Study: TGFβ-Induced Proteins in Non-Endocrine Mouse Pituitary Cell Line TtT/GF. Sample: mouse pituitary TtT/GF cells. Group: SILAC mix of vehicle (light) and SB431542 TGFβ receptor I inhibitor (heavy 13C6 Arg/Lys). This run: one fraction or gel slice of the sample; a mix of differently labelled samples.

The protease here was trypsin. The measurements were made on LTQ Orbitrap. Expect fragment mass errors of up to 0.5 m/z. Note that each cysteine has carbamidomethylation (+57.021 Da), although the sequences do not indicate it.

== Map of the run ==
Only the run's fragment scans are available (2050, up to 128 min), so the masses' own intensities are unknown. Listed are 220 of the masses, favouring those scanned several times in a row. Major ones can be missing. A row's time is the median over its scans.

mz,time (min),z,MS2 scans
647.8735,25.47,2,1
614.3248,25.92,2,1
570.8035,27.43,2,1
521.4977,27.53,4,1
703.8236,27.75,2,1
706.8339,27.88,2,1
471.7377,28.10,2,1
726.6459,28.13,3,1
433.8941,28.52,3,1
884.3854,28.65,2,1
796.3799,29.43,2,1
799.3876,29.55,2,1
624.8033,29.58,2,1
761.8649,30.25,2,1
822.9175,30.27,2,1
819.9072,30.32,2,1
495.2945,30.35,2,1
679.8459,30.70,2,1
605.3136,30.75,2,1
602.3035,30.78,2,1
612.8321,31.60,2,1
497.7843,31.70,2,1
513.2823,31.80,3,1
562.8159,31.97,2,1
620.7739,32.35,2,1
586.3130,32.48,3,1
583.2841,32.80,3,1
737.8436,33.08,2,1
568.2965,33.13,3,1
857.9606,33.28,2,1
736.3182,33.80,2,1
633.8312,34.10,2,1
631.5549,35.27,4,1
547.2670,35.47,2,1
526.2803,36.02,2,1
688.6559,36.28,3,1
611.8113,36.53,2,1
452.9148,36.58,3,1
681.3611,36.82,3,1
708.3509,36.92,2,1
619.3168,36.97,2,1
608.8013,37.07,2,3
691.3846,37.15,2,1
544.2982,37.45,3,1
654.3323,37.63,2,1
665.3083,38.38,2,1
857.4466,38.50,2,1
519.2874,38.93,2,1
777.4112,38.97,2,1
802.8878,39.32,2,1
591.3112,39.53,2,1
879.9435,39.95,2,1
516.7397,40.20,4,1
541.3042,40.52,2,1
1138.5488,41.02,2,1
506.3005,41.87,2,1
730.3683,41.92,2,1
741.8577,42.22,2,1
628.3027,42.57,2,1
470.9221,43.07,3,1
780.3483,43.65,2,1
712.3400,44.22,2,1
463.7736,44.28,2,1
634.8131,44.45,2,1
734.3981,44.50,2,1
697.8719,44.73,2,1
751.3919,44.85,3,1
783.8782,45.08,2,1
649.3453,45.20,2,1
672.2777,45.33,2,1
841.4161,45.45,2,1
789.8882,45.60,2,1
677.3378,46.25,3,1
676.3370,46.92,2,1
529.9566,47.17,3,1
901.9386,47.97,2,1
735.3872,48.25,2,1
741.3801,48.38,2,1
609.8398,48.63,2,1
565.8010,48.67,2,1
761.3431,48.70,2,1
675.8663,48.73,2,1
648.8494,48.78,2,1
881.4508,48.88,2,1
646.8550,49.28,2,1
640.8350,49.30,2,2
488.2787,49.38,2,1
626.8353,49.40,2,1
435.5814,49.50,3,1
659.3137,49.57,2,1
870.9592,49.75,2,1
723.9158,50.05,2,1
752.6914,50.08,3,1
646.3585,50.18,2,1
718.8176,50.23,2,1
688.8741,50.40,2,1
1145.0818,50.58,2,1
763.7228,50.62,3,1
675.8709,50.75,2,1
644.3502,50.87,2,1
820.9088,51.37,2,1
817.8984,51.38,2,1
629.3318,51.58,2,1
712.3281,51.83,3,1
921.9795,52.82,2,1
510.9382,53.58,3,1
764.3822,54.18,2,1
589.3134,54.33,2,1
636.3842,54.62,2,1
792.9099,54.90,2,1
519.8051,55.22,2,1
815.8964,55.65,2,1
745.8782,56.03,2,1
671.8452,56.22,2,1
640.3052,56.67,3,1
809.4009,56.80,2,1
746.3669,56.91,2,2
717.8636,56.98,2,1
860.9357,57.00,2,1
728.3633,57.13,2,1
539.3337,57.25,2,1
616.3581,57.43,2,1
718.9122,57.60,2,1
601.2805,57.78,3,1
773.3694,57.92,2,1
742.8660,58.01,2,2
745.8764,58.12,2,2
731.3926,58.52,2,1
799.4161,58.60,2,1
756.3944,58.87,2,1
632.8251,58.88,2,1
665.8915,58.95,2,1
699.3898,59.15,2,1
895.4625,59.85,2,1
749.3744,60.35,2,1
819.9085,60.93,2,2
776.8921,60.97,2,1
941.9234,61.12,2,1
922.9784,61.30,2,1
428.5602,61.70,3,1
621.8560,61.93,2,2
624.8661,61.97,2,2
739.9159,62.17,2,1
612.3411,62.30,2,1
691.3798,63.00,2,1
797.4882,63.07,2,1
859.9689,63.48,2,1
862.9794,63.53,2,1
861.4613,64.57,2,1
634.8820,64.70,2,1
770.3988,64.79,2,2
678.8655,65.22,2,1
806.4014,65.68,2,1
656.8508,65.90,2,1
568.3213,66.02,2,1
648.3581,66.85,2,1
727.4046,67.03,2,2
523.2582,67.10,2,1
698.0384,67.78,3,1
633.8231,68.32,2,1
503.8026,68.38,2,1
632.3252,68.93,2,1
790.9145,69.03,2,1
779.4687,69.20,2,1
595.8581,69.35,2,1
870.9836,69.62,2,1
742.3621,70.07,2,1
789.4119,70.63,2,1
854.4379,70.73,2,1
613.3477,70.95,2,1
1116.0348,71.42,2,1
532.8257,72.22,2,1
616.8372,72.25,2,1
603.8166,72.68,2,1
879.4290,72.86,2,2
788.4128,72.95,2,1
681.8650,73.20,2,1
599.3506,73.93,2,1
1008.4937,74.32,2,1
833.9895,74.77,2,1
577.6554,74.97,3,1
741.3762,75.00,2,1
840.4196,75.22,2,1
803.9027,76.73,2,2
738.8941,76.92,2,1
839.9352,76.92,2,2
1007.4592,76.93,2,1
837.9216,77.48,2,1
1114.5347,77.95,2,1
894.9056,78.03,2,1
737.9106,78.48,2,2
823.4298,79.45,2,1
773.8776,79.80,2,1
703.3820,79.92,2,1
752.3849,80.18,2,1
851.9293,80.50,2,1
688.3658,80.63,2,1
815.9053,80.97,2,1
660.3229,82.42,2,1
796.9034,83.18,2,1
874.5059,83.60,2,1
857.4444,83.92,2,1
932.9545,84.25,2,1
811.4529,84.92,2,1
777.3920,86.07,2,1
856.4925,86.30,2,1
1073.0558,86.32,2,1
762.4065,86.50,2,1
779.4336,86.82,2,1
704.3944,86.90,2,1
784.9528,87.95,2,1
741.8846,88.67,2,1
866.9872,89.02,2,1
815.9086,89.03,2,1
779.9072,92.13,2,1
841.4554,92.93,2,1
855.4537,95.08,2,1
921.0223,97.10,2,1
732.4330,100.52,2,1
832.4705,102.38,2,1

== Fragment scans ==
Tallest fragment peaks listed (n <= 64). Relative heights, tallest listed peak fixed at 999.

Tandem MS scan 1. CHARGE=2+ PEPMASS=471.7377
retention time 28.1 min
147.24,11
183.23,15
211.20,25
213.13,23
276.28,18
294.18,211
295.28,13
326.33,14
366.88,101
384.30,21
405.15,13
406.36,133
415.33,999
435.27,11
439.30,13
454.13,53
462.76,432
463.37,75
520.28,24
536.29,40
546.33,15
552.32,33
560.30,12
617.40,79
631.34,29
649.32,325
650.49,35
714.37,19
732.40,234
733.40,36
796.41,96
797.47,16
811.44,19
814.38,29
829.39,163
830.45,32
Top candidate: LPDGHEFK
Probability: 0.99
Protein: Galectin-1 (Lgals1, P16045)
Ion assignments:
147.24,11 = ?
183.23,15 = a2+
211.20,25 = b2+
213.13,23 = ?
276.28,18 = ?
294.18,211 = y2+
295.28,13 = ?
326.33,14 = ?
366.88,101 = y6++
384.30,21 = ?
405.15,13 = ?
406.36,133 = y7-H2O++ or y3-NH3+
415.33,999 = y7++
435.27,11 = ?
439.30,13 = ?
454.13,53 = ?
462.76,432 = precursor-H2O++
463.37,75 = ?
520.28,24 = b5+
536.29,40 = ?
546.33,15 = ?
552.32,33 = ?
560.30,12 = ?
617.40,79 = y5+
631.34,29 = b6-H2O+
649.32,325 = b6+
650.49,35 = b6+ M+1
714.37,19 = y6-H2O+
732.40,234 = y6+
733.40,36 = y6+ M+1
796.41,96 = b7+
797.47,16 = b7+ M+1
811.44,19 = y7-H2O+
814.38,29 = ?
829.39,163 = y7+
830.45,32 = y7+ M+1

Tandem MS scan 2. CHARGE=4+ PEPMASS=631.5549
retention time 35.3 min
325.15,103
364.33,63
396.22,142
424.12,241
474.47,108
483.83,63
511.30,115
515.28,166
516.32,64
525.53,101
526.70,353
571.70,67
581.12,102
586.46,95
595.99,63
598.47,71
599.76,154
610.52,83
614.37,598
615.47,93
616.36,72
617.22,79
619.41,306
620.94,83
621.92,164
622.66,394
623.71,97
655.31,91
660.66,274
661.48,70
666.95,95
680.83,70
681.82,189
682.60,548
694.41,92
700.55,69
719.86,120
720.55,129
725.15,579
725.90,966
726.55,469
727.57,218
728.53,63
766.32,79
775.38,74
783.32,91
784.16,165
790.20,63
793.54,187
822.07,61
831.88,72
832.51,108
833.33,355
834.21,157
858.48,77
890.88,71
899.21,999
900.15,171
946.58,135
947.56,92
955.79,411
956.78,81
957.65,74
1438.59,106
Top candidate: RPTCVIMVKPHEEYQETYDK
Probability: 0.99
Protein: H/ACA ribonucleoprotein complex subunit 2 (Nhp2, Q9CRB2)
Ion assignments:
325.15,103 = ?
364.33,63 = b6++
396.22,142 = ?
424.12,241 = ?
474.47,108 = ?
483.83,63 = b12+++
511.30,115 = ?
515.28,166 = b4+
516.32,64 = b4+ M+1
525.53,101 = ?
526.70,353 = b13+++ or y4+
571.70,67 = ?
581.12,102 = b14+++
586.46,95 = a5+
595.99,63 = ?
598.47,71 = ?
599.76,154 = y14+++
610.52,83 = ?
614.37,598 = b5+
615.47,93 = b5+ M+1
616.36,72 = ?
617.22,79 = ?
619.41,306 = ?
620.94,83 = ?
621.92,164 = ?
622.66,394 = ?
623.71,97 = ?
655.31,91 = y5+
660.66,274 = b11++
661.48,70 = ?
666.95,95 = b16+++
680.83,70 = ?
681.82,189 = ?
682.60,548 = ?
694.41,92 = ?
700.55,69 = b17+++
719.86,120 = y11++
720.55,129 = ?
725.15,579 = b12++
725.90,966 = ?
726.55,469 = ?
727.57,218 = ?
728.53,63 = ?
766.32,79 = y6-NH3+
775.38,74 = ?
783.32,91 = y6+
784.16,165 = y12++
790.20,63 = ?
793.54,187 = ?
822.07,61 = ?
831.88,72 = ?
832.51,108 = ?
833.33,355 = y13++
834.21,157 = ?
858.48,77 = b7+
890.88,71 = ?
899.21,999 = y14++
900.15,171 = ?
946.58,135 = y7+
947.56,92 = y7+ M+1
955.79,411 = y15++
956.78,81 = ?
957.65,74 = ?
1438.59,106 = y11+

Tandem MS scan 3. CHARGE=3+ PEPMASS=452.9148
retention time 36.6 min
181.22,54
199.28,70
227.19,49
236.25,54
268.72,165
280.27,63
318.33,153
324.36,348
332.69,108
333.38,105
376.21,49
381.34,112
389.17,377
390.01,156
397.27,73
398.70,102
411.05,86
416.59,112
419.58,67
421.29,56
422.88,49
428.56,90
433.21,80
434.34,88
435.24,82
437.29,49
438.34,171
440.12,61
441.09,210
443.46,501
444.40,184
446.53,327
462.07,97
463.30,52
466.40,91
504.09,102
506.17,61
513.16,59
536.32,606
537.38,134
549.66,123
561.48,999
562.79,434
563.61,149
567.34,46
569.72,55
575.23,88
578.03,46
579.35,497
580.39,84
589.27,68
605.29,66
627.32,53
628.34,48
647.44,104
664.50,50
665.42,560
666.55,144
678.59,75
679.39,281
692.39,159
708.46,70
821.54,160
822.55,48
Top candidate: TK[Label:13C(6)]DDIIEFAHR[Label:13C(6)]
Probability: 0.99
Protein: Protein disulfide-isomerase TMX3 (Tmx3, Q8BXZ1)
Ion assignments:
181.22,54 = y1+
199.28,70 = ?
227.19,49 = ?
236.25,54 = b2+
268.72,165 = y4++
280.27,63 = ?
318.33,153 = y2+
324.36,348 = y5-H2O++
332.69,108 = ?
333.38,105 = y5++
376.21,49 = ?
381.34,112 = ?
389.17,377 = y3+
390.01,156 = ?
397.27,73 = ?
398.70,102 = ?
411.05,86 = ?
416.59,112 = ?
419.58,67 = ?
421.29,56 = ?
422.88,49 = ?
428.56,90 = ?
433.21,80 = ?
434.34,88 = ?
435.24,82 = ?
437.29,49 = ?
438.34,171 = ?
440.12,61 = ?
441.09,210 = ?
443.46,501 = ?
444.40,184 = ?
446.53,327 = y7++
462.07,97 = ?
463.30,52 = ?
466.40,91 = b4+
504.09,102 = y8++
506.17,61 = ?
513.16,59 = ?
536.32,606 = y4+
537.38,134 = y4+ M+1
549.66,123 = ?
561.48,999 = y9++
562.79,434 = ?
563.61,149 = ?
567.34,46 = ?
569.72,55 = ?
575.23,88 = ?
578.03,46 = ?
579.35,497 = b5+
580.39,84 = b5+ M+1
589.27,68 = ?
605.29,66 = ?
627.32,53 = ?
628.34,48 = ?
647.44,104 = ?
664.50,50 = ?
665.42,560 = y5+
666.55,144 = y5+ M+1
678.59,75 = ?
679.39,281 = ?
692.39,159 = b6+
708.46,70 = ?
821.54,160 = b7+
822.55,48 = b7+ M+1

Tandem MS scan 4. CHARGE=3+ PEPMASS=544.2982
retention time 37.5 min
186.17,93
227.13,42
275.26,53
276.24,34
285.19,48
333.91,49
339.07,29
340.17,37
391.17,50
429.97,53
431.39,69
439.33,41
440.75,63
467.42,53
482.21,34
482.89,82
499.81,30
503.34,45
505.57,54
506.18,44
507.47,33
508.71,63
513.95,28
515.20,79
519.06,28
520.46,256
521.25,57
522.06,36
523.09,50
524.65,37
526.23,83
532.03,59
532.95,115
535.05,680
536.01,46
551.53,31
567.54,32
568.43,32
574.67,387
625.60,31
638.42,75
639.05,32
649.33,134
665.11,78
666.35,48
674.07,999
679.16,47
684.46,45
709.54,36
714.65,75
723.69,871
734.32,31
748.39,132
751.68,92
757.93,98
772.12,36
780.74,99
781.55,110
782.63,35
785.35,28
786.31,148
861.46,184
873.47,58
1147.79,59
Top candidate: ANVAKPGLVDDFEKK
Probability: 0.99
Protein: ATP synthase peripheral stalk subunit d, mitochondrial (Atp5pd, Q9DCX2)
Ion assignments:
186.17,93 = b2+
227.13,42 = ?
275.26,53 = y2+
276.24,34 = ?
285.19,48 = b3+
333.91,49 = ?
339.07,29 = ?
340.17,37 = ?
391.17,50 = ?
429.97,53 = ?
431.39,69 = ?
439.33,41 = ?
440.75,63 = ?
467.42,53 = b5-NH3+
482.21,34 = ?
482.89,82 = y13+++
499.81,30 = ?
503.34,45 = ?
505.57,54 = ?
506.18,44 = ?
507.47,33 = ?
508.71,63 = ?
513.95,28 = ?
515.20,79 = ?
519.06,28 = ?
520.46,256 = ?
521.25,57 = ?
522.06,36 = ?
523.09,50 = ?
524.65,37 = ?
526.23,83 = y9++
532.03,59 = ?
532.95,115 = ?
535.05,680 = ?
536.01,46 = ?
551.53,31 = y4+
567.54,32 = ?
568.43,32 = ?
574.67,387 = y10++
625.60,31 = ?
638.42,75 = ?
639.05,32 = ?
649.33,134 = y5-NH3+
665.11,78 = ?
666.35,48 = ?
674.07,999 = y12++
679.16,47 = b13++
684.46,45 = ?
709.54,36 = ?
714.65,75 = ?
723.69,871 = y13++
734.32,31 = ?
748.39,132 = ?
751.68,92 = b8+
757.93,98 = ?
772.12,36 = ?
780.74,99 = y14++
781.55,110 = y6+
782.63,35 = y6+ M+1
785.35,28 = ?
786.31,148 = ?
861.46,184 = ?
873.47,58 = ?
1147.79,59 = y10+

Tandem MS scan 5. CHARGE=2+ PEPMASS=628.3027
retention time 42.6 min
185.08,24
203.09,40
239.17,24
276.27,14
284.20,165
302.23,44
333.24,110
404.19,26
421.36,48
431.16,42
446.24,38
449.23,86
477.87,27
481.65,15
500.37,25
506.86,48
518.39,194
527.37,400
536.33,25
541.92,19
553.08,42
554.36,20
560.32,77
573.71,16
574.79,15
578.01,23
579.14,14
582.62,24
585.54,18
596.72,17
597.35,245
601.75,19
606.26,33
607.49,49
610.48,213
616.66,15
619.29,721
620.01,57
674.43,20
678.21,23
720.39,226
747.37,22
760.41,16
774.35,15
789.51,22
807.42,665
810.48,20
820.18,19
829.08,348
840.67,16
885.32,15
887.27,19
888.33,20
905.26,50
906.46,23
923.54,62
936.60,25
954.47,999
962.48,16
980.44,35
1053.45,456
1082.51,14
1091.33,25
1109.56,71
Top candidate: TTVFSCNLGEK
Probability: 0.99
Protein: Fatty acid-binding protein 5 (Fabp5, Q05816)
Ion assignments:
185.08,24 = b2-H2O+
203.09,40 = b2+
239.17,24 = ?
276.27,14 = ?
284.20,165 = b3-H2O+
302.23,44 = b3+
333.24,110 = y3+
404.19,26 = y7++
421.36,48 = a4+
431.16,42 = b4-H2O+
446.24,38 = y4+
449.23,86 = b4+
477.87,27 = y8++
481.65,15 = ?
500.37,25 = ?
506.86,48 = ?
518.39,194 = b5-H2O+ or y9-H2O++
527.37,400 = y9++
536.33,25 = b5+
541.92,19 = ?
553.08,42 = ?
554.36,20 = ?
560.32,77 = y5+
573.71,16 = ?
574.79,15 = ?
578.01,23 = y10++
579.14,14 = ?
582.62,24 = ?
585.54,18 = ?
596.72,17 = ?
597.35,245 = ?
601.75,19 = ?
606.26,33 = ?
607.49,49 = ?
610.48,213 = ?
616.66,15 = ?
619.29,721 = precursor-H2O++
620.01,57 = ?
674.43,20 = ?
678.21,23 = ?
720.39,226 = y6+
747.37,22 = ?
760.41,16 = ?
774.35,15 = ?
789.51,22 = y7-H2O+
807.42,665 = y7+
810.48,20 = ?
820.18,19 = ?
829.08,348 = ?
840.67,16 = ?
885.32,15 = ?
887.27,19 = ?
888.33,20 = ?
905.26,50 = ?
906.46,23 = ?
923.54,62 = b8+
936.60,25 = y8-H2O+
954.47,999 = y8+
962.48,16 = ?
980.44,35 = b9+
1053.45,456 = y9+
1082.51,14 = ?
1091.33,25 = ?
1109.56,71 = b10+

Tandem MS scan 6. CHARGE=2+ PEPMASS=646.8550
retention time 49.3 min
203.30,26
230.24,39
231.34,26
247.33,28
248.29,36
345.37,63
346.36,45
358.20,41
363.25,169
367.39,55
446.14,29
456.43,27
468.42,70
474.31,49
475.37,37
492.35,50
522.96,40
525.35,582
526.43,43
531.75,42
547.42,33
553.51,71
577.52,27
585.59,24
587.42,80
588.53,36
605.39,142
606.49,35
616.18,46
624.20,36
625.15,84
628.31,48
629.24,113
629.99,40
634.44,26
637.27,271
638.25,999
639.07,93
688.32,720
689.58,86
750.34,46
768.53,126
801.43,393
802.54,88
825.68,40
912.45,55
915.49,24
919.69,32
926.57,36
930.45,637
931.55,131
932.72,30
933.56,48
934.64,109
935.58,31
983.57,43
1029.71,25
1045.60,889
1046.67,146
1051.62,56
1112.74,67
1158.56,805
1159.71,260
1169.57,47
Top candidate: K[Label:13C(6)]LDELYGTWR[Label:13C(6)]
Probability: 0.99
Protein: Large ribosomal subunit protein uL4 (Rpl4, Q9D8E6)
Ion assignments:
203.30,26 = ?
230.24,39 = b2-H2O+
231.34,26 = ?
247.33,28 = ?
248.29,36 = b2+
345.37,63 = ?
346.36,45 = ?
358.20,41 = ?
363.25,169 = b3+
367.39,55 = y2+
446.14,29 = ?
456.43,27 = ?
468.42,70 = y3+
474.31,49 = b4-H2O+
475.37,37 = ?
492.35,50 = b4+
522.96,40 = ?
525.35,582 = y4+
526.43,43 = y4+ M+1
531.75,42 = ?
547.42,33 = ?
553.51,71 = ?
577.52,27 = ?
585.59,24 = ?
587.42,80 = b5-H2O+
588.53,36 = b5-H2O+ M+1
605.39,142 = b5+
606.49,35 = b5+ M+1
616.18,46 = ?
624.20,36 = ?
625.15,84 = ?
628.31,48 = ?
629.24,113 = ?
629.99,40 = ?
634.44,26 = ?
637.27,271 = ?
638.25,999 = precursor-H2O++
639.07,93 = ?
688.32,720 = y5+
689.58,86 = ?
750.34,46 = b6-H2O+
768.53,126 = b6+
801.43,393 = y6+
802.54,88 = y6+ M+1
825.68,40 = ?
912.45,55 = y7-H2O+
915.49,24 = ?
919.69,32 = ?
926.57,36 = b8+
930.45,637 = y7+
931.55,131 = y7+ M+1
932.72,30 = ?
933.56,48 = ?
934.64,109 = ?
935.58,31 = ?
983.57,43 = ?
1029.71,25 = ?
1045.60,889 = y8+
1046.67,146 = y8+ M+1
1051.62,56 = ?
1112.74,67 = b9+
1158.56,805 = y9+
1159.71,260 = y9+ M+1
1169.57,47 = ?

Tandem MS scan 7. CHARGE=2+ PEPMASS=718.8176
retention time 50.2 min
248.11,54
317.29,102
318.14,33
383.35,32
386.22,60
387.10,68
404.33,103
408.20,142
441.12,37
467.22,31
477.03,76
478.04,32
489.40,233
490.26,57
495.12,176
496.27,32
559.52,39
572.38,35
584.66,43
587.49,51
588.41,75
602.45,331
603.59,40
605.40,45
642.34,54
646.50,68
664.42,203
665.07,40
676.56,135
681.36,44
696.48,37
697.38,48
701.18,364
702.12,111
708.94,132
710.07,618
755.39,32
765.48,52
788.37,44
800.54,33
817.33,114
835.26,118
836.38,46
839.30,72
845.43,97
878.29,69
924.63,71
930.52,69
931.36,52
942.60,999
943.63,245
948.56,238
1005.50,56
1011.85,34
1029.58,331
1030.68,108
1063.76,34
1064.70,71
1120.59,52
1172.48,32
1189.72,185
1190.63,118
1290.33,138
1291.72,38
Top candidate: CSCSPGWIGDGIK
Probability: 0.99
Protein: Fibrillin-1 (Fbn1, Q61554)
Ion assignments:
248.11,54 = b2+
317.29,102 = y3+
318.14,33 = ?
383.35,32 = ?
386.22,60 = ?
387.10,68 = ?
404.33,103 = ?
408.20,142 = b3+
441.12,37 = ?
467.22,31 = a4+
477.03,76 = ?
478.04,32 = ?
489.40,233 = y5+
490.26,57 = y5+ M+1
495.12,176 = b4+
496.27,32 = b4+ M+1
559.52,39 = ?
572.38,35 = ?
584.66,43 = ?
587.49,51 = ?
588.41,75 = ?
602.45,331 = y6+
603.59,40 = y6+ M+1
605.40,45 = ?
642.34,54 = ?
646.50,68 = ?
664.42,203 = ?
665.07,40 = ?
676.56,135 = ?
681.36,44 = ?
696.48,37 = ?
697.38,48 = ?
701.18,364 = ?
702.12,111 = ?
708.94,132 = ?
710.07,618 = precursor-H2O++
755.39,32 = ?
765.48,52 = ?
788.37,44 = y7+
800.54,33 = ?
817.33,114 = b7-H2O+
835.26,118 = b7+
836.38,46 = b7+ M+1
839.30,72 = ?
845.43,97 = y8+
878.29,69 = ?
924.63,71 = y9-H2O+
930.52,69 = b8-H2O+
931.36,52 = b8-H2O+ M+1
942.60,999 = y9+
943.63,245 = y9+ M+1
948.56,238 = b8+
1005.50,56 = b9+
1011.85,34 = ?
1029.58,331 = y10+
1030.68,108 = y10+ M+1
1063.76,34 = ?
1064.70,71 = ?
1120.59,52 = b10+
1172.48,32 = ?
1189.72,185 = y11+
1190.63,118 = y11+ M+1
1290.33,138 = ?
1291.72,38 = ?

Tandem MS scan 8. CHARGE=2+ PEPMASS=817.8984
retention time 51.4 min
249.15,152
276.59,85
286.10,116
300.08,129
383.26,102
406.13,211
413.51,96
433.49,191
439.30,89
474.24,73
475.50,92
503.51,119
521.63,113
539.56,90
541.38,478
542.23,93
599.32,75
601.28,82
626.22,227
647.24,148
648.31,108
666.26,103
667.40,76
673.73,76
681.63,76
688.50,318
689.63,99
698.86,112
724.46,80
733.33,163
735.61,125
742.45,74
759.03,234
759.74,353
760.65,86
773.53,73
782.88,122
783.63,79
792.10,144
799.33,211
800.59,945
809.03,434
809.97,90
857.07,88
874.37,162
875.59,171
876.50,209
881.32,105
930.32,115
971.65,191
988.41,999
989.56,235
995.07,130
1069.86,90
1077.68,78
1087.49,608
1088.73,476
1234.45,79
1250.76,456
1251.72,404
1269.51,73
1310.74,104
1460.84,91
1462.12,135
Top candidate: LGDVYVNDAFGTAHR
Probability: 0.99
Protein: Phosphoglycerate kinase 1 (Pgk1, P09411) (or a close relative)
Ion assignments:
249.15,152 = ?
276.59,85 = ?
286.10,116 = b3+
300.08,129 = ?
383.26,102 = y3+
406.13,211 = ?
413.51,96 = ?
433.49,191 = ?
439.30,89 = ?
474.24,73 = ?
475.50,92 = ?
503.51,119 = ?
521.63,113 = ?
539.56,90 = ?
541.38,478 = y5+
542.23,93 = y5+ M+1
599.32,75 = ?
601.28,82 = ?
626.22,227 = ?
647.24,148 = b6+
648.31,108 = ?
666.26,103 = ?
667.40,76 = ?
673.73,76 = ?
681.63,76 = ?
688.50,318 = y6+
689.63,99 = y6+ M+1
698.86,112 = ?
724.46,80 = ?
733.33,163 = y13++ or a7+
735.61,125 = ?
742.45,74 = y7-NH3+
759.03,234 = ?
759.74,353 = y7+
760.65,86 = y7+ M+1
773.53,73 = ?
782.88,122 = ?
783.63,79 = ?
792.10,144 = ?
799.33,211 = ?
800.59,945 = ?
809.03,434 = precursor-H2O++
809.97,90 = ?
857.07,88 = ?
874.37,162 = y8+
875.59,171 = ?
876.50,209 = b8+
881.32,105 = ?
930.32,115 = b9-NH3+
971.65,191 = ?
988.41,999 = y9+
989.56,235 = y9+ M+1
995.07,130 = ?
1069.86,90 = ?
1077.68,78 = b10-NH3+
1087.49,608 = y10+
1088.73,476 = ?
1234.45,79 = b12-H2O+
1250.76,456 = y11+
1251.72,404 = y11+ M+1
1269.51,73 = ?
1310.74,104 = ?
1460.84,91 = b14+
1462.12,135 = ?

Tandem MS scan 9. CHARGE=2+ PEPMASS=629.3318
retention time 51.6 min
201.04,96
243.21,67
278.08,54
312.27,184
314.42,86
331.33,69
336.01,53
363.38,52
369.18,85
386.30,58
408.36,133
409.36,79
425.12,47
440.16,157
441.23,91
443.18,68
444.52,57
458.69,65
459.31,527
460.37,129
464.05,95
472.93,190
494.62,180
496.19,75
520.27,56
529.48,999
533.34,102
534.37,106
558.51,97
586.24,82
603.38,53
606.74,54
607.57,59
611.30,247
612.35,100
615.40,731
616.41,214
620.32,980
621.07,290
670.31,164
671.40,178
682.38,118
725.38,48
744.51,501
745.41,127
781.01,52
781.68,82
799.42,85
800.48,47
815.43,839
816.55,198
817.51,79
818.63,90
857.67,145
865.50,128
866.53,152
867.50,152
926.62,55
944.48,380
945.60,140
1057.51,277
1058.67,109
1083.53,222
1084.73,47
Top candidate: SILEAEGVFHR
Probability: 0.99
Protein: CD109 antigen (Cd109, Q8R422)
Ion assignments:
201.04,96 = b2+
243.21,67 = ?
278.08,54 = ?
312.27,184 = y2+
314.42,86 = ?
331.33,69 = ?
336.01,53 = ?
363.38,52 = ?
369.18,85 = ?
386.30,58 = ?
408.36,133 = y7++
409.36,79 = ?
425.12,47 = ?
440.16,157 = ?
441.23,91 = ?
443.18,68 = b4+
444.52,57 = ?
458.69,65 = ?
459.31,527 = y3+
460.37,129 = y3+ M+1
464.05,95 = ?
472.93,190 = y8++
494.62,180 = ?
496.19,75 = b5-H2O+
520.27,56 = y9-H2O++
529.48,999 = y9++
533.34,102 = ?
534.37,106 = ?
558.51,97 = ?
586.24,82 = ?
603.38,53 = ?
606.74,54 = ?
607.57,59 = ?
611.30,247 = ?
612.35,100 = ?
615.40,731 = y5+
616.41,214 = y5+ M+1
620.32,980 = precursor-H2O++
621.07,290 = ?
670.31,164 = ?
671.40,178 = ?
682.38,118 = b7-H2O+
725.38,48 = ?
744.51,501 = y6+
745.41,127 = y6+ M+1
781.01,52 = ?
781.68,82 = ?
799.42,85 = b8+
800.48,47 = b8+ M+1
815.43,839 = y7+
816.55,198 = y7+ M+1
817.51,79 = ?
818.63,90 = ?
857.67,145 = ?
865.50,128 = ?
866.53,152 = ?
867.50,152 = ?
926.62,55 = y8-H2O+
944.48,380 = y8+
945.60,140 = y8+ M+1
1057.51,277 = y9+
1058.67,109 = y9+ M+1
1083.53,222 = b10+
1084.73,47 = b10+ M+1

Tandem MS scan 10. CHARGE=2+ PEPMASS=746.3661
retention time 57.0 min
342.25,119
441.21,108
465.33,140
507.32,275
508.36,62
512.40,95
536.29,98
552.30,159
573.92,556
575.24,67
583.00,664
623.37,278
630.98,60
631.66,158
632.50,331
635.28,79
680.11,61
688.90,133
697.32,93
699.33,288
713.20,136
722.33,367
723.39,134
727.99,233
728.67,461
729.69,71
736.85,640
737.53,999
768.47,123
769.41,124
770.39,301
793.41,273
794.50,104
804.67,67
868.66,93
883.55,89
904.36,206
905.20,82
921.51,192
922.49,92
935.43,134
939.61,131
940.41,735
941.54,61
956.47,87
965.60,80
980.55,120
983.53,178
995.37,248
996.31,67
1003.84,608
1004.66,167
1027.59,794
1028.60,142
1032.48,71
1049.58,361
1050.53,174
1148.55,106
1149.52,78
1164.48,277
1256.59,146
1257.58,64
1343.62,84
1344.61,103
Top candidate: DIVHSGLAYTMER
Probability: 0.99
Protein: Glutamate dehydrogenase 1, mitochondrial (Glud1, P26443)
Ion assignments:
342.25,119 = ?
441.21,108 = ?
465.33,140 = b4+
507.32,275 = ?
508.36,62 = ?
512.40,95 = ?
536.29,98 = y4+
552.30,159 = b5+
573.92,556 = y10-H2O++
575.24,67 = ?
583.00,664 = y10++
623.37,278 = ?
630.98,60 = ?
631.66,158 = ?
632.50,331 = y11++
635.28,79 = ?
680.11,61 = ?
688.90,133 = y12++
697.32,93 = ?
699.33,288 = y5+
713.20,136 = ?
722.33,367 = b7+
723.39,134 = b7+ M+1
727.99,233 = ?
728.67,461 = ?
729.69,71 = ?
736.85,640 = ?
737.53,999 = precursor-H2O++
768.47,123 = ?
769.41,124 = ?
770.39,301 = y6+
793.41,273 = b8+
794.50,104 = b8+ M+1
804.67,67 = ?
868.66,93 = ?
883.55,89 = y7+
904.36,206 = ?
905.20,82 = ?
921.51,192 = ?
922.49,92 = ?
935.43,134 = ?
939.61,131 = ?
940.41,735 = y8+
941.54,61 = y8+ M+1
956.47,87 = b9+
965.60,80 = ?
980.55,120 = ?
983.53,178 = ?
995.37,248 = ?
996.31,67 = ?
1003.84,608 = ?
1004.66,167 = ?
1027.59,794 = y9+
1028.60,142 = y9+ M+1
1032.48,71 = ?
1049.58,361 = ?
1050.53,174 = ?
1148.55,106 = ?
1149.52,78 = ?
1164.48,277 = y10+
1256.59,146 = ?
1257.58,64 = ?
1343.62,84 = ?
1344.61,103 = ?

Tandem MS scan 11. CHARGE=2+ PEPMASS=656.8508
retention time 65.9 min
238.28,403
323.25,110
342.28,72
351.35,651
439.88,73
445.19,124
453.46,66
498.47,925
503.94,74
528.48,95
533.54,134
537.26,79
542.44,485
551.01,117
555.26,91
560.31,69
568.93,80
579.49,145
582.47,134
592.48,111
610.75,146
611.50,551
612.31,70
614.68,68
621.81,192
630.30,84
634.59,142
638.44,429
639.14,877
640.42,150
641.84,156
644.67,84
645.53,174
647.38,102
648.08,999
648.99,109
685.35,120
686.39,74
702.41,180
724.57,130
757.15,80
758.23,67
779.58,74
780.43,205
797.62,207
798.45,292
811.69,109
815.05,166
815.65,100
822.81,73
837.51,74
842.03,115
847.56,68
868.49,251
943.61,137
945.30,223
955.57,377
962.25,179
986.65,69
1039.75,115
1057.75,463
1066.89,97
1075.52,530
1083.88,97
Top candidate: DNQSGSLLFIGR[Label:13C(6)]
Probability: 0.99
Protein: Serpin H1 (Serpinh1, P19324)
Ion assignments:
238.28,403 = y2+
323.25,110 = ?
342.28,72 = ?
351.35,651 = y3+
439.88,73 = ?
445.19,124 = b4+
453.46,66 = ?
498.47,925 = y4+
503.94,74 = ?
528.48,95 = ?
533.54,134 = ?
537.26,79 = ?
542.44,485 = y10++
551.01,117 = ?
555.26,91 = ?
560.31,69 = ?
568.93,80 = ?
579.49,145 = ?
582.47,134 = ?
592.48,111 = ?
610.75,146 = ?
611.50,551 = y5+
612.31,70 = y5+ M+1
614.68,68 = ?
621.81,192 = ?
630.30,84 = ?
634.59,142 = ?
638.44,429 = ?
639.14,877 = ?
640.42,150 = ?
641.84,156 = ?
644.67,84 = ?
645.53,174 = ?
647.38,102 = ?
648.08,999 = precursor-H2O++
648.99,109 = ?
685.35,120 = b7-NH3+
686.39,74 = ?
702.41,180 = b7+
724.57,130 = y6+
757.15,80 = ?
758.23,67 = ?
779.58,74 = ?
780.43,205 = ?
797.62,207 = ?
798.45,292 = b8-NH3+
811.69,109 = y7+
815.05,166 = ?
815.65,100 = ?
822.81,73 = ?
837.51,74 = ?
842.03,115 = ?
847.56,68 = ?
868.49,251 = y8+
943.61,137 = ?
945.30,223 = ?
955.57,377 = y9+
962.25,179 = ?
986.65,69 = ?
1039.75,115 = ?
1057.75,463 = ?
1066.89,97 = ?
1075.52,530 = b10+
1083.88,97 = y10+

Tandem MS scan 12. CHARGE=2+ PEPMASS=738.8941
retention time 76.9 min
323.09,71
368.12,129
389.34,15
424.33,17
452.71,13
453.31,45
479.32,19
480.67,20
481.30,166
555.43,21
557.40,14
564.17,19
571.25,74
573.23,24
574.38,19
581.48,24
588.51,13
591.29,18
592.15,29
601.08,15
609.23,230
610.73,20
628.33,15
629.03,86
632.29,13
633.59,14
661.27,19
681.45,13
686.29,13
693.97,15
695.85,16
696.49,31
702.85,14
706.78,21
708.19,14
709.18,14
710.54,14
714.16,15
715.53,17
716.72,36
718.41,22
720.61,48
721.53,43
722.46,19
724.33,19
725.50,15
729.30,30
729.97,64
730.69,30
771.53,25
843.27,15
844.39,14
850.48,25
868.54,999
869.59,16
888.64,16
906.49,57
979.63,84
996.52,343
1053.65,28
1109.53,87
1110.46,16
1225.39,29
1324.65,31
Top candidate: GYFIQPTVFGDVK[Label:13C(6)]
Probability: 0.99
Protein: Aldehyde dehydrogenase, mitochondrial (Aldh2, P47738)
Ion assignments:
323.09,71 = ?
368.12,129 = b3+
389.34,15 = ?
424.33,17 = ?
452.71,13 = ?
453.31,45 = a4+
479.32,19 = ?
480.67,20 = ?
481.30,166 = b4+
555.43,21 = y10++
557.40,14 = ?
564.17,19 = ?
571.25,74 = y5+
573.23,24 = ?
574.38,19 = ?
581.48,24 = a5+
588.51,13 = ?
591.29,18 = ?
592.15,29 = b5-NH3+
601.08,15 = ?
609.23,230 = b5+
610.73,20 = ?
628.33,15 = ?
629.03,86 = y11++
632.29,13 = ?
633.59,14 = ?
661.27,19 = ?
681.45,13 = ?
686.29,13 = ?
693.97,15 = ?
695.85,16 = ?
696.49,31 = ?
702.85,14 = ?
706.78,21 = ?
708.19,14 = ?
709.18,14 = ?
710.54,14 = ?
714.16,15 = ?
715.53,17 = ?
716.72,36 = ?
718.41,22 = ?
720.61,48 = ?
721.53,43 = ?
722.46,19 = ?
724.33,19 = ?
725.50,15 = ?
729.30,30 = ?
729.97,64 = precursor-H2O++
730.69,30 = ?
771.53,25 = y7+
843.27,15 = ?
844.39,14 = ?
850.48,25 = y8-H2O+
868.54,999 = y8+
869.59,16 = y8+ M+1
888.64,16 = ?
906.49,57 = b8+
979.63,84 = y9-NH3+
996.52,343 = y9+
1053.65,28 = b9+
1109.53,87 = y10+
1110.46,16 = ?
1225.39,29 = b11+
1324.65,31 = b12+

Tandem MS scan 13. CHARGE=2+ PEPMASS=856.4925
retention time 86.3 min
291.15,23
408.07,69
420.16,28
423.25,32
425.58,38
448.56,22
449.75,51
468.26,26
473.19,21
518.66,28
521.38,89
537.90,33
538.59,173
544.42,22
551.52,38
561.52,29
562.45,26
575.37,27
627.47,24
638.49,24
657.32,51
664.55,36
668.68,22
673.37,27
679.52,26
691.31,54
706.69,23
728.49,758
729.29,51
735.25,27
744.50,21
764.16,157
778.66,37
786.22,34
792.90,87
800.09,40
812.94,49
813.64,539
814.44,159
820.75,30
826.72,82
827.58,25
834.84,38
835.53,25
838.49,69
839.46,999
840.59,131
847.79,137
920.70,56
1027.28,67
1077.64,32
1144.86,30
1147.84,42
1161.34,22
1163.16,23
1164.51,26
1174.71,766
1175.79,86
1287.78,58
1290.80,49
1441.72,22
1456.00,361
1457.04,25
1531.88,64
Top candidate: NAAPALPATLGALEQLR[Label:13C(6)]
Probability: 0.99
Protein: Procollagen galactosyltransferase 1 (Colgalt1, Q8K297)
Ion assignments:
291.15,23 = ?
408.07,69 = ?
420.16,28 = ?
423.25,32 = ?
425.58,38 = ?
448.56,22 = ?
449.75,51 = ?
468.26,26 = ?
473.19,21 = ?
518.66,28 = ?
521.38,89 = b6-NH3+
537.90,33 = ?
538.59,173 = b6+
544.42,22 = ?
551.52,38 = y4+
561.52,29 = ?
562.45,26 = ?
575.37,27 = ?
627.47,24 = ?
638.49,24 = ?
657.32,51 = ?
664.55,36 = y5+
668.68,22 = ?
673.37,27 = ?
679.52,26 = ?
691.31,54 = ?
706.69,23 = b8+
728.49,758 = y14++
729.29,51 = ?
735.25,27 = ?
744.50,21 = ?
764.16,157 = y15++
778.66,37 = ?
786.22,34 = ?
792.90,87 = y7+
800.09,40 = ?
812.94,49 = ?
813.64,539 = ?
814.44,159 = ?
820.75,30 = ?
826.72,82 = ?
827.58,25 = ?
834.84,38 = ?
835.53,25 = ?
838.49,69 = ?
839.46,999 = ?
840.59,131 = ?
847.79,137 = precursor-H2O++
920.70,56 = b10+
1027.28,67 = ?
1077.64,32 = y10+
1144.86,30 = b13-NH3+
1147.84,42 = ?
1161.34,22 = ?
1163.16,23 = ?
1164.51,26 = ?
1174.71,766 = y11+
1175.79,86 = y11+ M+1
1287.78,58 = y12+
1290.80,49 = b14+
1441.72,22 = ?
1456.00,361 = y14+
1457.04,25 = y14+ M+1
1531.88,64 = b16+

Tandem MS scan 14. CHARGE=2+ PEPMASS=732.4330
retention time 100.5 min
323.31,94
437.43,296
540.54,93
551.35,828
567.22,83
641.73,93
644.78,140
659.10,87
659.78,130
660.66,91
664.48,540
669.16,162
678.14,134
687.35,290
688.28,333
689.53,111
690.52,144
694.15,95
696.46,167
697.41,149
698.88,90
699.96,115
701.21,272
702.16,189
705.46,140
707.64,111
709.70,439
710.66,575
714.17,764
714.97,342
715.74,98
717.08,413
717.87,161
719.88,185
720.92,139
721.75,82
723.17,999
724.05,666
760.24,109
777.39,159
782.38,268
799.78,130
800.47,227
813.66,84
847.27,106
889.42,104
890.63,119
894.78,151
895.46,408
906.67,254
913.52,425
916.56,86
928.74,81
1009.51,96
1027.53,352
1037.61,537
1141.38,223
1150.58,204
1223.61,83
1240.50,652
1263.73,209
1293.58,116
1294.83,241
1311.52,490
Top candidate: TVLIMELINNVAK[Label:13C(6)]
Probability: 0.99
Protein: ATP synthase F(1) complex catalytic subunit beta, mitochondrial (Atp5f1b, P56480)
Ion assignments:
323.31,94 = y3+
437.43,296 = y4+
540.54,93 = ?
551.35,828 = y5+
567.22,83 = ?
641.73,93 = ?
644.78,140 = ?
659.10,87 = ?
659.78,130 = ?
660.66,91 = ?
664.48,540 = y6+
669.16,162 = ?
678.14,134 = ?
687.35,290 = b6+
688.28,333 = ?
689.53,111 = ?
690.52,144 = ?
694.15,95 = ?
696.46,167 = ?
697.41,149 = ?
698.88,90 = ?
699.96,115 = ?
701.21,272 = ?
702.16,189 = ?
705.46,140 = ?
707.64,111 = ?
709.70,439 = ?
710.66,575 = ?
714.17,764 = ?
714.97,342 = ?
715.74,98 = ?
717.08,413 = ?
717.87,161 = ?
719.88,185 = ?
720.92,139 = ?
721.75,82 = ?
723.17,999 = precursor-H2O++
724.05,666 = ?
760.24,109 = ?
777.39,159 = y7+
782.38,268 = b7-H2O+
799.78,130 = ?
800.47,227 = b7+
813.66,84 = ?
847.27,106 = ?
889.42,104 = ?
890.63,119 = ?
894.78,151 = ?
895.46,408 = b8-H2O+
906.67,254 = y8+
913.52,425 = b8+
916.56,86 = ?
928.74,81 = ?
1009.51,96 = b9-H2O+
1027.53,352 = b9+
1037.61,537 = y9+
1141.38,223 = ?
1150.58,204 = y10+
1223.61,83 = b11-NH3+
1240.50,652 = b11+
1263.73,209 = y11+
1293.58,116 = b12-H2O+
1294.83,241 = ?
1311.52,490 = b12+

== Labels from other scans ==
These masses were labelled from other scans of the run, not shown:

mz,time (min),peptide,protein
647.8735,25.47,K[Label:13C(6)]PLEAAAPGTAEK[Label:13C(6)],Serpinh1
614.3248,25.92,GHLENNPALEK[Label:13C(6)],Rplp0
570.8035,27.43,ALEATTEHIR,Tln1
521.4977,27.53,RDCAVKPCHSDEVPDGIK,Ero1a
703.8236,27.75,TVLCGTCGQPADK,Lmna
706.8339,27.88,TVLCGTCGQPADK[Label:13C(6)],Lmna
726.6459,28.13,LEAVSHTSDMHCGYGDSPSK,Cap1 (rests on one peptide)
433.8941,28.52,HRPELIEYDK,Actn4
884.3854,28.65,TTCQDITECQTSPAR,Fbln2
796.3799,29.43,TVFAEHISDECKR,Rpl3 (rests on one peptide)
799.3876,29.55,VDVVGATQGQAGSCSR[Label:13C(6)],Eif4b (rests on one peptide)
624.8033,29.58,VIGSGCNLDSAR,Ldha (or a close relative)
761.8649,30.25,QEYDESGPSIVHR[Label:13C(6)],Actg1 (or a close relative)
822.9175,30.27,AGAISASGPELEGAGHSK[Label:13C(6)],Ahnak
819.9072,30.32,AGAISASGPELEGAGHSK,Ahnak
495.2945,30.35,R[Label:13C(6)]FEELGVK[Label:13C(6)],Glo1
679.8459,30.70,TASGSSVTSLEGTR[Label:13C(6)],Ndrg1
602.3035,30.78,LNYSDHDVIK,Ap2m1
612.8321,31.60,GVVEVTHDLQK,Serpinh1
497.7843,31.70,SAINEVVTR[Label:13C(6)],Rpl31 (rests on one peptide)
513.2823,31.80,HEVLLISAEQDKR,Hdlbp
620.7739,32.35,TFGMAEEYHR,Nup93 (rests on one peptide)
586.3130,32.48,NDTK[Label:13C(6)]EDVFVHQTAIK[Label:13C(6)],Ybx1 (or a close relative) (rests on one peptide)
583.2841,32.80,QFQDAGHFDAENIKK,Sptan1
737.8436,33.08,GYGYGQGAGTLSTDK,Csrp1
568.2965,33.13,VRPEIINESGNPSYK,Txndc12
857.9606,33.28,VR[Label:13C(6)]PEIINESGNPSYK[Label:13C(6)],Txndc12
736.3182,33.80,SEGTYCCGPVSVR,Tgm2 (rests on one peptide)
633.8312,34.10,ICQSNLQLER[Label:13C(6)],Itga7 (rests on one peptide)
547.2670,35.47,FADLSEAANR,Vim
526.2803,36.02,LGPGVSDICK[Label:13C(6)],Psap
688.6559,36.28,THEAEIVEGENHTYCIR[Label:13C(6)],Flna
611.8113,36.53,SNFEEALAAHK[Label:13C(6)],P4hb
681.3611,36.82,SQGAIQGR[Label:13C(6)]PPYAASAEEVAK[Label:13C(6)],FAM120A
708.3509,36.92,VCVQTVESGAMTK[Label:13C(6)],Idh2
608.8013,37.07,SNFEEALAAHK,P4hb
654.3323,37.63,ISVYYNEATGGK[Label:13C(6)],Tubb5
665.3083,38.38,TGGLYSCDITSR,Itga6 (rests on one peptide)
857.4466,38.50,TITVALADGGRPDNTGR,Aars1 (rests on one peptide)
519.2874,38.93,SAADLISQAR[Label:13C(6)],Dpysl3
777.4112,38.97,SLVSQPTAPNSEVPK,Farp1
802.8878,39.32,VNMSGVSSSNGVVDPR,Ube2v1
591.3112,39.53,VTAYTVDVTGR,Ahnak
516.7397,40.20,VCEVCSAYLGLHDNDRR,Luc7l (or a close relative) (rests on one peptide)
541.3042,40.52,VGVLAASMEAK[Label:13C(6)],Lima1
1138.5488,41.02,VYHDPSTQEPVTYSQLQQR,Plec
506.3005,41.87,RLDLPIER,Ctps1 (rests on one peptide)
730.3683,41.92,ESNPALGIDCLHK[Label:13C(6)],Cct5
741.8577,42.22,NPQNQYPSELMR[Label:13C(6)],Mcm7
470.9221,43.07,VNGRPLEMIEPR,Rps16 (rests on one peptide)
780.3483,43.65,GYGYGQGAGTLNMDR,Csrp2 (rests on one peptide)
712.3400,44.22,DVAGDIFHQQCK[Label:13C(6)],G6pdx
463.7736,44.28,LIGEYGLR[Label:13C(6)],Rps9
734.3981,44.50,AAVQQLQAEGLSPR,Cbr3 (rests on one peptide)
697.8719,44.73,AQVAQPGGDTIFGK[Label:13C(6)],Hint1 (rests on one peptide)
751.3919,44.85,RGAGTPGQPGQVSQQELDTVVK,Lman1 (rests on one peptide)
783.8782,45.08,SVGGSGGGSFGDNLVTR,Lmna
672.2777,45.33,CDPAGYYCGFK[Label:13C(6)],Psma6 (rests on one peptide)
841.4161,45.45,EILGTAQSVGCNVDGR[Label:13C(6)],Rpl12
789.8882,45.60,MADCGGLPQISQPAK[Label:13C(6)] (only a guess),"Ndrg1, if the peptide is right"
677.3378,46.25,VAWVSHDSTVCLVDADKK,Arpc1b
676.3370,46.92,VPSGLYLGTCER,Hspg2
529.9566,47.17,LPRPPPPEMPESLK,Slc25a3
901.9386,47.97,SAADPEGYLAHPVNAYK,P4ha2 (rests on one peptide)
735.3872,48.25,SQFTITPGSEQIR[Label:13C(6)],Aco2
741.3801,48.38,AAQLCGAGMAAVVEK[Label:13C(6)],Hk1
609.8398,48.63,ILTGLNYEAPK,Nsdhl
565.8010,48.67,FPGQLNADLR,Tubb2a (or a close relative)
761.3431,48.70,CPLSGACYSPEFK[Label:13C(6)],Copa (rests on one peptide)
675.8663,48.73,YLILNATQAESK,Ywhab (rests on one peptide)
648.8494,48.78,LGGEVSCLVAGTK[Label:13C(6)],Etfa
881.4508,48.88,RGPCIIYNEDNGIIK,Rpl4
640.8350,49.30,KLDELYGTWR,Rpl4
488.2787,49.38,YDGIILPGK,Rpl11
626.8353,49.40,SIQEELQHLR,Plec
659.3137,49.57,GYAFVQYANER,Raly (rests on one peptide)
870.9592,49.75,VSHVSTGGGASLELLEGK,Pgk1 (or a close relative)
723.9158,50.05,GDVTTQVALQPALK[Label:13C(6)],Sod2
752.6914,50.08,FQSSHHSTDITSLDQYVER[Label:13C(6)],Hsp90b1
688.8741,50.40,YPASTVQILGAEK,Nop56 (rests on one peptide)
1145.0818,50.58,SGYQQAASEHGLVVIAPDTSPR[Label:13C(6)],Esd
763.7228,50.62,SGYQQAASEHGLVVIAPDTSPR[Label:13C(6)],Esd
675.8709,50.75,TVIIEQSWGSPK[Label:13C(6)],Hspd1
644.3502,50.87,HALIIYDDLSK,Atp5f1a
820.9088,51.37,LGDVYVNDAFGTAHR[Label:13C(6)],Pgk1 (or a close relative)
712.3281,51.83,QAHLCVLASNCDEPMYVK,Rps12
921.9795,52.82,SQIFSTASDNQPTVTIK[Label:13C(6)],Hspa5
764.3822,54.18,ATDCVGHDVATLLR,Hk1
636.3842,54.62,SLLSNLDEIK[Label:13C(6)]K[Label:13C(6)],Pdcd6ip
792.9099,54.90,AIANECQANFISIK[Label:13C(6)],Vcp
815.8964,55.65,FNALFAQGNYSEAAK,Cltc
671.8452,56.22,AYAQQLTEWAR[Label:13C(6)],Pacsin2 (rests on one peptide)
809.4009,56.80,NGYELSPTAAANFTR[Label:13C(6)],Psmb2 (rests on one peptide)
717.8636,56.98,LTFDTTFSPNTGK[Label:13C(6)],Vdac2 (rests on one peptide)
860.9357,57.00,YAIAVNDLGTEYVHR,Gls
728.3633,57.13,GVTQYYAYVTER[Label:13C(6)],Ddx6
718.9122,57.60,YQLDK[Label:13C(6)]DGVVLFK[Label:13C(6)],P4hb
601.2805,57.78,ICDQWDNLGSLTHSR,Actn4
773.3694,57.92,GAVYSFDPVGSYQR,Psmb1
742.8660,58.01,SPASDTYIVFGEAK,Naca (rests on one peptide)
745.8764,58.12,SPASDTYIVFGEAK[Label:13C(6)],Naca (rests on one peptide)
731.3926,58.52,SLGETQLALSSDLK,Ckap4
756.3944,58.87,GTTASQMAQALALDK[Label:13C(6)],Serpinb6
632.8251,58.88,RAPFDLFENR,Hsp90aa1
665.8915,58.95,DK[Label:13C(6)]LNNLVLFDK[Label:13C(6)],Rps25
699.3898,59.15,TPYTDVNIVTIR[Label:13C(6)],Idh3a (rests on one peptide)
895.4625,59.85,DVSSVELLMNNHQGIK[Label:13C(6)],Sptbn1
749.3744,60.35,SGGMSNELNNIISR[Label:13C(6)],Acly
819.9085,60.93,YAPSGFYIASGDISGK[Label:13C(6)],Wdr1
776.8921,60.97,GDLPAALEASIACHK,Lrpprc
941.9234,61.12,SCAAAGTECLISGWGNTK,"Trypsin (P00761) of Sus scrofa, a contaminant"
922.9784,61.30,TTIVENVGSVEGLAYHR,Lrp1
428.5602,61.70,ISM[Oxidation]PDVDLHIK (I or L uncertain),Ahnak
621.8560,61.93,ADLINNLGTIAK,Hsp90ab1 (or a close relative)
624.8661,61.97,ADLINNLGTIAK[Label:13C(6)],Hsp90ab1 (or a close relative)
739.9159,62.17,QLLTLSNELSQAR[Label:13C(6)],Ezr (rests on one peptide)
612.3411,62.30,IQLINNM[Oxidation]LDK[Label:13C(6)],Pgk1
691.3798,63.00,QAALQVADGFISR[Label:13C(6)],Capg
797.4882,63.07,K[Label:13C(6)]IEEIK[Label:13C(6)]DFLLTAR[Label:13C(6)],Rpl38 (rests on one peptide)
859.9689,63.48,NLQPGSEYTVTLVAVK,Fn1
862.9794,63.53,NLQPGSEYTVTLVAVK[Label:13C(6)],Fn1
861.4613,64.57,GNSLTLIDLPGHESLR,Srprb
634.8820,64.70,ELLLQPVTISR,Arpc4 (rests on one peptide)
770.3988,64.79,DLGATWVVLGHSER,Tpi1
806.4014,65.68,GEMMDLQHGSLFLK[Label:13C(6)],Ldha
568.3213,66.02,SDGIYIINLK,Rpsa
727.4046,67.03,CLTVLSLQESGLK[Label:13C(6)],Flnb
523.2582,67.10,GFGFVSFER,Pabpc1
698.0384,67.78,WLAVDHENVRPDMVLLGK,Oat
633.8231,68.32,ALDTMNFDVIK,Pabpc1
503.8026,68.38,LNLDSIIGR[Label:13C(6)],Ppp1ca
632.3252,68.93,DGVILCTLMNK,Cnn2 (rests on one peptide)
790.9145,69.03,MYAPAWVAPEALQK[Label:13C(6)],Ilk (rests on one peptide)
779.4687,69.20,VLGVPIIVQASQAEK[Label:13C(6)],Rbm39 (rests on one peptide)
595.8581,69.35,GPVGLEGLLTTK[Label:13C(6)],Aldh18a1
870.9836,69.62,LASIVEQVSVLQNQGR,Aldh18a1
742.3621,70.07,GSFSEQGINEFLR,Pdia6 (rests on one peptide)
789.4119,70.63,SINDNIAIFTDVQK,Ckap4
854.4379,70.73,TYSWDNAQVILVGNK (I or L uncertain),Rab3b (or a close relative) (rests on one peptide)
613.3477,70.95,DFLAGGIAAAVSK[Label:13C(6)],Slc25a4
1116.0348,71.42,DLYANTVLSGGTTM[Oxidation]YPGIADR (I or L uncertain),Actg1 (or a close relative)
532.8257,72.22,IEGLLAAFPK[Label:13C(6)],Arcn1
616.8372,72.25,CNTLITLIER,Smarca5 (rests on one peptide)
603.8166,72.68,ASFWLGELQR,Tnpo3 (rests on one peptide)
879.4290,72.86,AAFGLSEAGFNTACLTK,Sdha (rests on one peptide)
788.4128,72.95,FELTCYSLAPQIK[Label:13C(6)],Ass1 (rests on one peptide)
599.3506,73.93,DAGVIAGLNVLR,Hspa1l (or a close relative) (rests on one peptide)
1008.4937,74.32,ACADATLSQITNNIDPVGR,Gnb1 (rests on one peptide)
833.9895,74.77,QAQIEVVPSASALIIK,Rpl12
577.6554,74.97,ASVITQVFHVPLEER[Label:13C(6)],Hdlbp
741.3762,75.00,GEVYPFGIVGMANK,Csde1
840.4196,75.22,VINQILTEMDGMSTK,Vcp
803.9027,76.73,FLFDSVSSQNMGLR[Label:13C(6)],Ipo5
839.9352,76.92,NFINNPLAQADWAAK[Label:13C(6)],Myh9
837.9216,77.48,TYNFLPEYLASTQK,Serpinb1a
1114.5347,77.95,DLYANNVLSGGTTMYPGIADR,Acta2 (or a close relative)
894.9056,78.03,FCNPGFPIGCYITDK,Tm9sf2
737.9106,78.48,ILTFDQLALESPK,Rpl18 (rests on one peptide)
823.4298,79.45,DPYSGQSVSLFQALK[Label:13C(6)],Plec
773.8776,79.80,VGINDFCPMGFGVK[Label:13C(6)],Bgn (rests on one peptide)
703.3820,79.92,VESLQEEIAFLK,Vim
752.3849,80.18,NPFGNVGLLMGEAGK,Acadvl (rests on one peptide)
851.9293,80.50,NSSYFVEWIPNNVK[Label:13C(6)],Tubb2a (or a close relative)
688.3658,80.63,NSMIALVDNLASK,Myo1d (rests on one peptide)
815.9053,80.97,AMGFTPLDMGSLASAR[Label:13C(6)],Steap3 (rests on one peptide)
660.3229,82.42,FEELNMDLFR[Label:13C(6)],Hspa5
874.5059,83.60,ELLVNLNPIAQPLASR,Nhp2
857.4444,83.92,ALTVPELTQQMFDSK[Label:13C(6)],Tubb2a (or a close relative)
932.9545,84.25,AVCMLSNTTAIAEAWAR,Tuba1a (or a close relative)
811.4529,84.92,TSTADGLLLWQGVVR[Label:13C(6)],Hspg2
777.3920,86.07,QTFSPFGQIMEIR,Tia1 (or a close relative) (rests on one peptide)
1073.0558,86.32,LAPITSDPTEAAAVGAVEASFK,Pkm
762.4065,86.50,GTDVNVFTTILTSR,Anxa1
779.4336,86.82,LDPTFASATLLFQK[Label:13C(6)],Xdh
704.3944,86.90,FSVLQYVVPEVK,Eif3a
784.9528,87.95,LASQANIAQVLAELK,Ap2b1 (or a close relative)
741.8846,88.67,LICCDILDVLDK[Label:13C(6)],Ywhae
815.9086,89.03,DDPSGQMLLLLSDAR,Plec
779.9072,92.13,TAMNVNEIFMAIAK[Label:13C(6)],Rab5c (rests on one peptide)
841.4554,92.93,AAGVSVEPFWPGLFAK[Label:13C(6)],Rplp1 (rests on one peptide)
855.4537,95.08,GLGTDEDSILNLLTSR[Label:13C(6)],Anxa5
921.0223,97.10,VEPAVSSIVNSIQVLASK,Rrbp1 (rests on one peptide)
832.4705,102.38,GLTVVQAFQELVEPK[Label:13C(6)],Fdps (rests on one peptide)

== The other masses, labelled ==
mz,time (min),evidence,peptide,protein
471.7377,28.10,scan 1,LPDGHEFK,Lgals1
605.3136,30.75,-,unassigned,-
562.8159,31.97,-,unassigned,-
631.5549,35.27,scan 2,RPTCVIMVKPHEEYQETYDK,Nhp2
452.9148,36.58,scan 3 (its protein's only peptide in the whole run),TK[Label:13C(6)]DDIIEFAHR[Label:13C(6)],Tmx3 (rests on one peptide)
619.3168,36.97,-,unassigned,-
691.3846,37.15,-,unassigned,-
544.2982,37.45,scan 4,ANVAKPGLVDDFEKK,Atp5pd
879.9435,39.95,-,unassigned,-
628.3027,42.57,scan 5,TTVFSCNLGEK,Fabp5
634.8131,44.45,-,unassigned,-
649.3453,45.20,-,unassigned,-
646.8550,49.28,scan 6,K[Label:13C(6)]LDELYGTWR[Label:13C(6)],Rpl4
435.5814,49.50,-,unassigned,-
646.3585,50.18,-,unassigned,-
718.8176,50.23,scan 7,CSCSPGWIGDGIK,Fbn1
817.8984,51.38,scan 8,LGDVYVNDAFGTAHR,Pgk1 (or a close relative)
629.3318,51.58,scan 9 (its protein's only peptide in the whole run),SILEAEGVFHR,Cd109 (rests on one peptide)
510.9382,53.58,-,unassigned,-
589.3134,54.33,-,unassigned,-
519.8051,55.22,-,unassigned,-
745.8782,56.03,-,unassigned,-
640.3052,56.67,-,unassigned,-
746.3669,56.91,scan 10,DIVHSGLAYTMER,Glud1
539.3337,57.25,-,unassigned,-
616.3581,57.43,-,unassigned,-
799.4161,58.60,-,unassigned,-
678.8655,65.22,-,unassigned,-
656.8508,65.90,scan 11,DNQSGSLLFIGR[Label:13C(6)],Serpinh1
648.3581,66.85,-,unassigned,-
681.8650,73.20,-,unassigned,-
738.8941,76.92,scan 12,GYFIQPTVFGDVK[Label:13C(6)],Aldh2
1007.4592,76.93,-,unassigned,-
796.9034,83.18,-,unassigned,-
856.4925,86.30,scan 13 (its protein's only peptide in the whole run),NAAPALPATLGALEQLR[Label:13C(6)],Colgalt1 (rests on one peptide)
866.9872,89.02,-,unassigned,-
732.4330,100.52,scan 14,TVLIMELINNVAK[Label:13C(6)],Atp5f1b

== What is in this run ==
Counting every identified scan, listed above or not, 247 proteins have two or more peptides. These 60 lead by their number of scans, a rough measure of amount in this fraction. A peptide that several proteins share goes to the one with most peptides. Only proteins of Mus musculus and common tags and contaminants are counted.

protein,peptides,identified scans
"Plectin (Plec, Q9QXS1)",31,49
"Histone H4 (H4c1, P62806)",3,40
"AHNAK nucleoprotein (Ahnak, E9Q616)",22,30
"Fibronectin (Fn1, P11276)",15,22
"Filamin-A (Flna, Q8BTM8)",14,21
"Filamin-B (Flnb, Q80X90)",12,19
"Vinculin (Vcl, Q64727)",11,16
"Phosphoglycerate kinase 1 (Pgk1, P09411)",8,16
"Prelamin-A/C (Lmna, P48678)",8,15
"Talin-1 (Tln1, P26039)",11,14
"Stress-70 protein, mitochondrial (Hspa9, P38647)",9,14
"Heat shock protein HSP 90-beta (Hsp90ab1, P11499)",7,14
"Vimentin (Vim, P20152)",9,13
"Tubulin beta-2A chain (Tubb2a, Q7TMM9) (or a close relative)",8,13
"Clathrin heavy chain 1 (Cltc, Q68FD5)",8,13
"Myosin-9 (Myh9, Q8VDD5)",8,13
"Alpha-actinin-4 (Actn4, P57780)",8,12
"ATP synthase F(1) complex catalytic subunit beta, mitochondrial (Atp5f1b, P56480)",7,12
"Protein disulfide-isomerase (P4hb, P09103)",5,12
"Endoplasmic reticulum chaperone BiP (Hspa5, P20029)",9,11
"Collagen alpha-2(I) chain (Col1a2, Q01149)",9,11
"Cytoskeleton-associated protein 4 (Ckap4, Q8BMK4)",8,11
"Prolow-density lipoprotein receptor-related protein 1 (Lrp1, Q91ZX7)",7,11
"Actin, cytoplasmic 2 (Actg1, P63260) (or a close relative)",6,11
"Large ribosomal subunit protein uL4 (Rpl4, Q9D8E6)",5,11
"Endoplasmin (Hsp90b1, P08113)",7,10
"Annexin A1 (Anxa1, P10107)",6,10
"Serpin H1 (Serpinh1, P19324)",5,10
"Spectrin alpha chain, non-erythrocytic 1 (Sptan1, P16546)",8,9
"Tubulin alpha-1A chain (Tuba1a, P68369) (or a close relative)",7,9
"Annexin A2 (Anxa2, P07356)",7,9
"Pyruvate kinase PKM (Pkm, P52480)",6,9
"Aconitate hydratase, mitochondrial (Aco2, Q99KI0)",5,9
"Cytoplasmic dynein 1 heavy chain 1 (Dync1h1, Q9JHU4)",6,8
"Heat shock cognate 71 kDa protein (Hspa8, P63017)",6,8
"Unconventional myosin-Ic (Myo1c, Q9WTI7)",6,8
"Serpin B6 (Serpinb6, Q60854)",6,8
"Collagen alpha-1(I) chain (Col1a1, P11087)",6,8
"Elongation factor 2 (Eef2, P58252)",5,8
"Hexokinase-1 (Hk1, P17710)",4,8
"Filamin-C (Flnc, Q8VHX6)",6,7
"Spectrin beta chain, non-erythrocytic 1 (Sptbn1, Q62261)",5,7
"Dihydropyrimidinase-related protein 3 (Dpysl3, Q62188)",5,7
"Cytochrome b-c1 complex subunit 2, mitochondrial (Uqcrc2, Q9DB77)",5,7
"14-3-3 protein epsilon (Ywhae, P62259)",4,7
"Malate dehydrogenase, mitochondrial (Mdh2, P08249)",4,7
"Threonine--tRNA ligase 1, cytoplasmic (Tars1, Q9D0R2)",4,7
"Fructose-bisphosphate aldolase A (Aldoa, P05064)",5,6
"Large ribosomal subunit protein eL8 (Rpl7a, P12970)",4,6
"Heterogeneous nuclear ribonucleoprotein M (Hnrnpm, Q9D0E1)",4,6
"Small ribosomal subunit protein uS3 (Rps3, P62908)",4,6
"Ubiquilin-2 (Ubqln2, Q9QZM0)",4,6
"Triosephosphate isomerase (Tpi1, P17751)",4,6
"Annexin A5 (Anxa5, P48036)",4,6
"Small ribosomal subunit protein eS25 (Rps25, P62852)",3,6
"Cofilin-1 (Cfl1, P18760)",3,6
"Polyadenylate-binding protein 1 (Pabpc1, P29341)",3,6
"RNA-binding protein FUS (Fus, P56959)",3,6
"Glutamate dehydrogenase 1, mitochondrial (Glud1, P26443)",3,6
"Trypsin (P00761, Sus scrofa), a common contaminant",3,6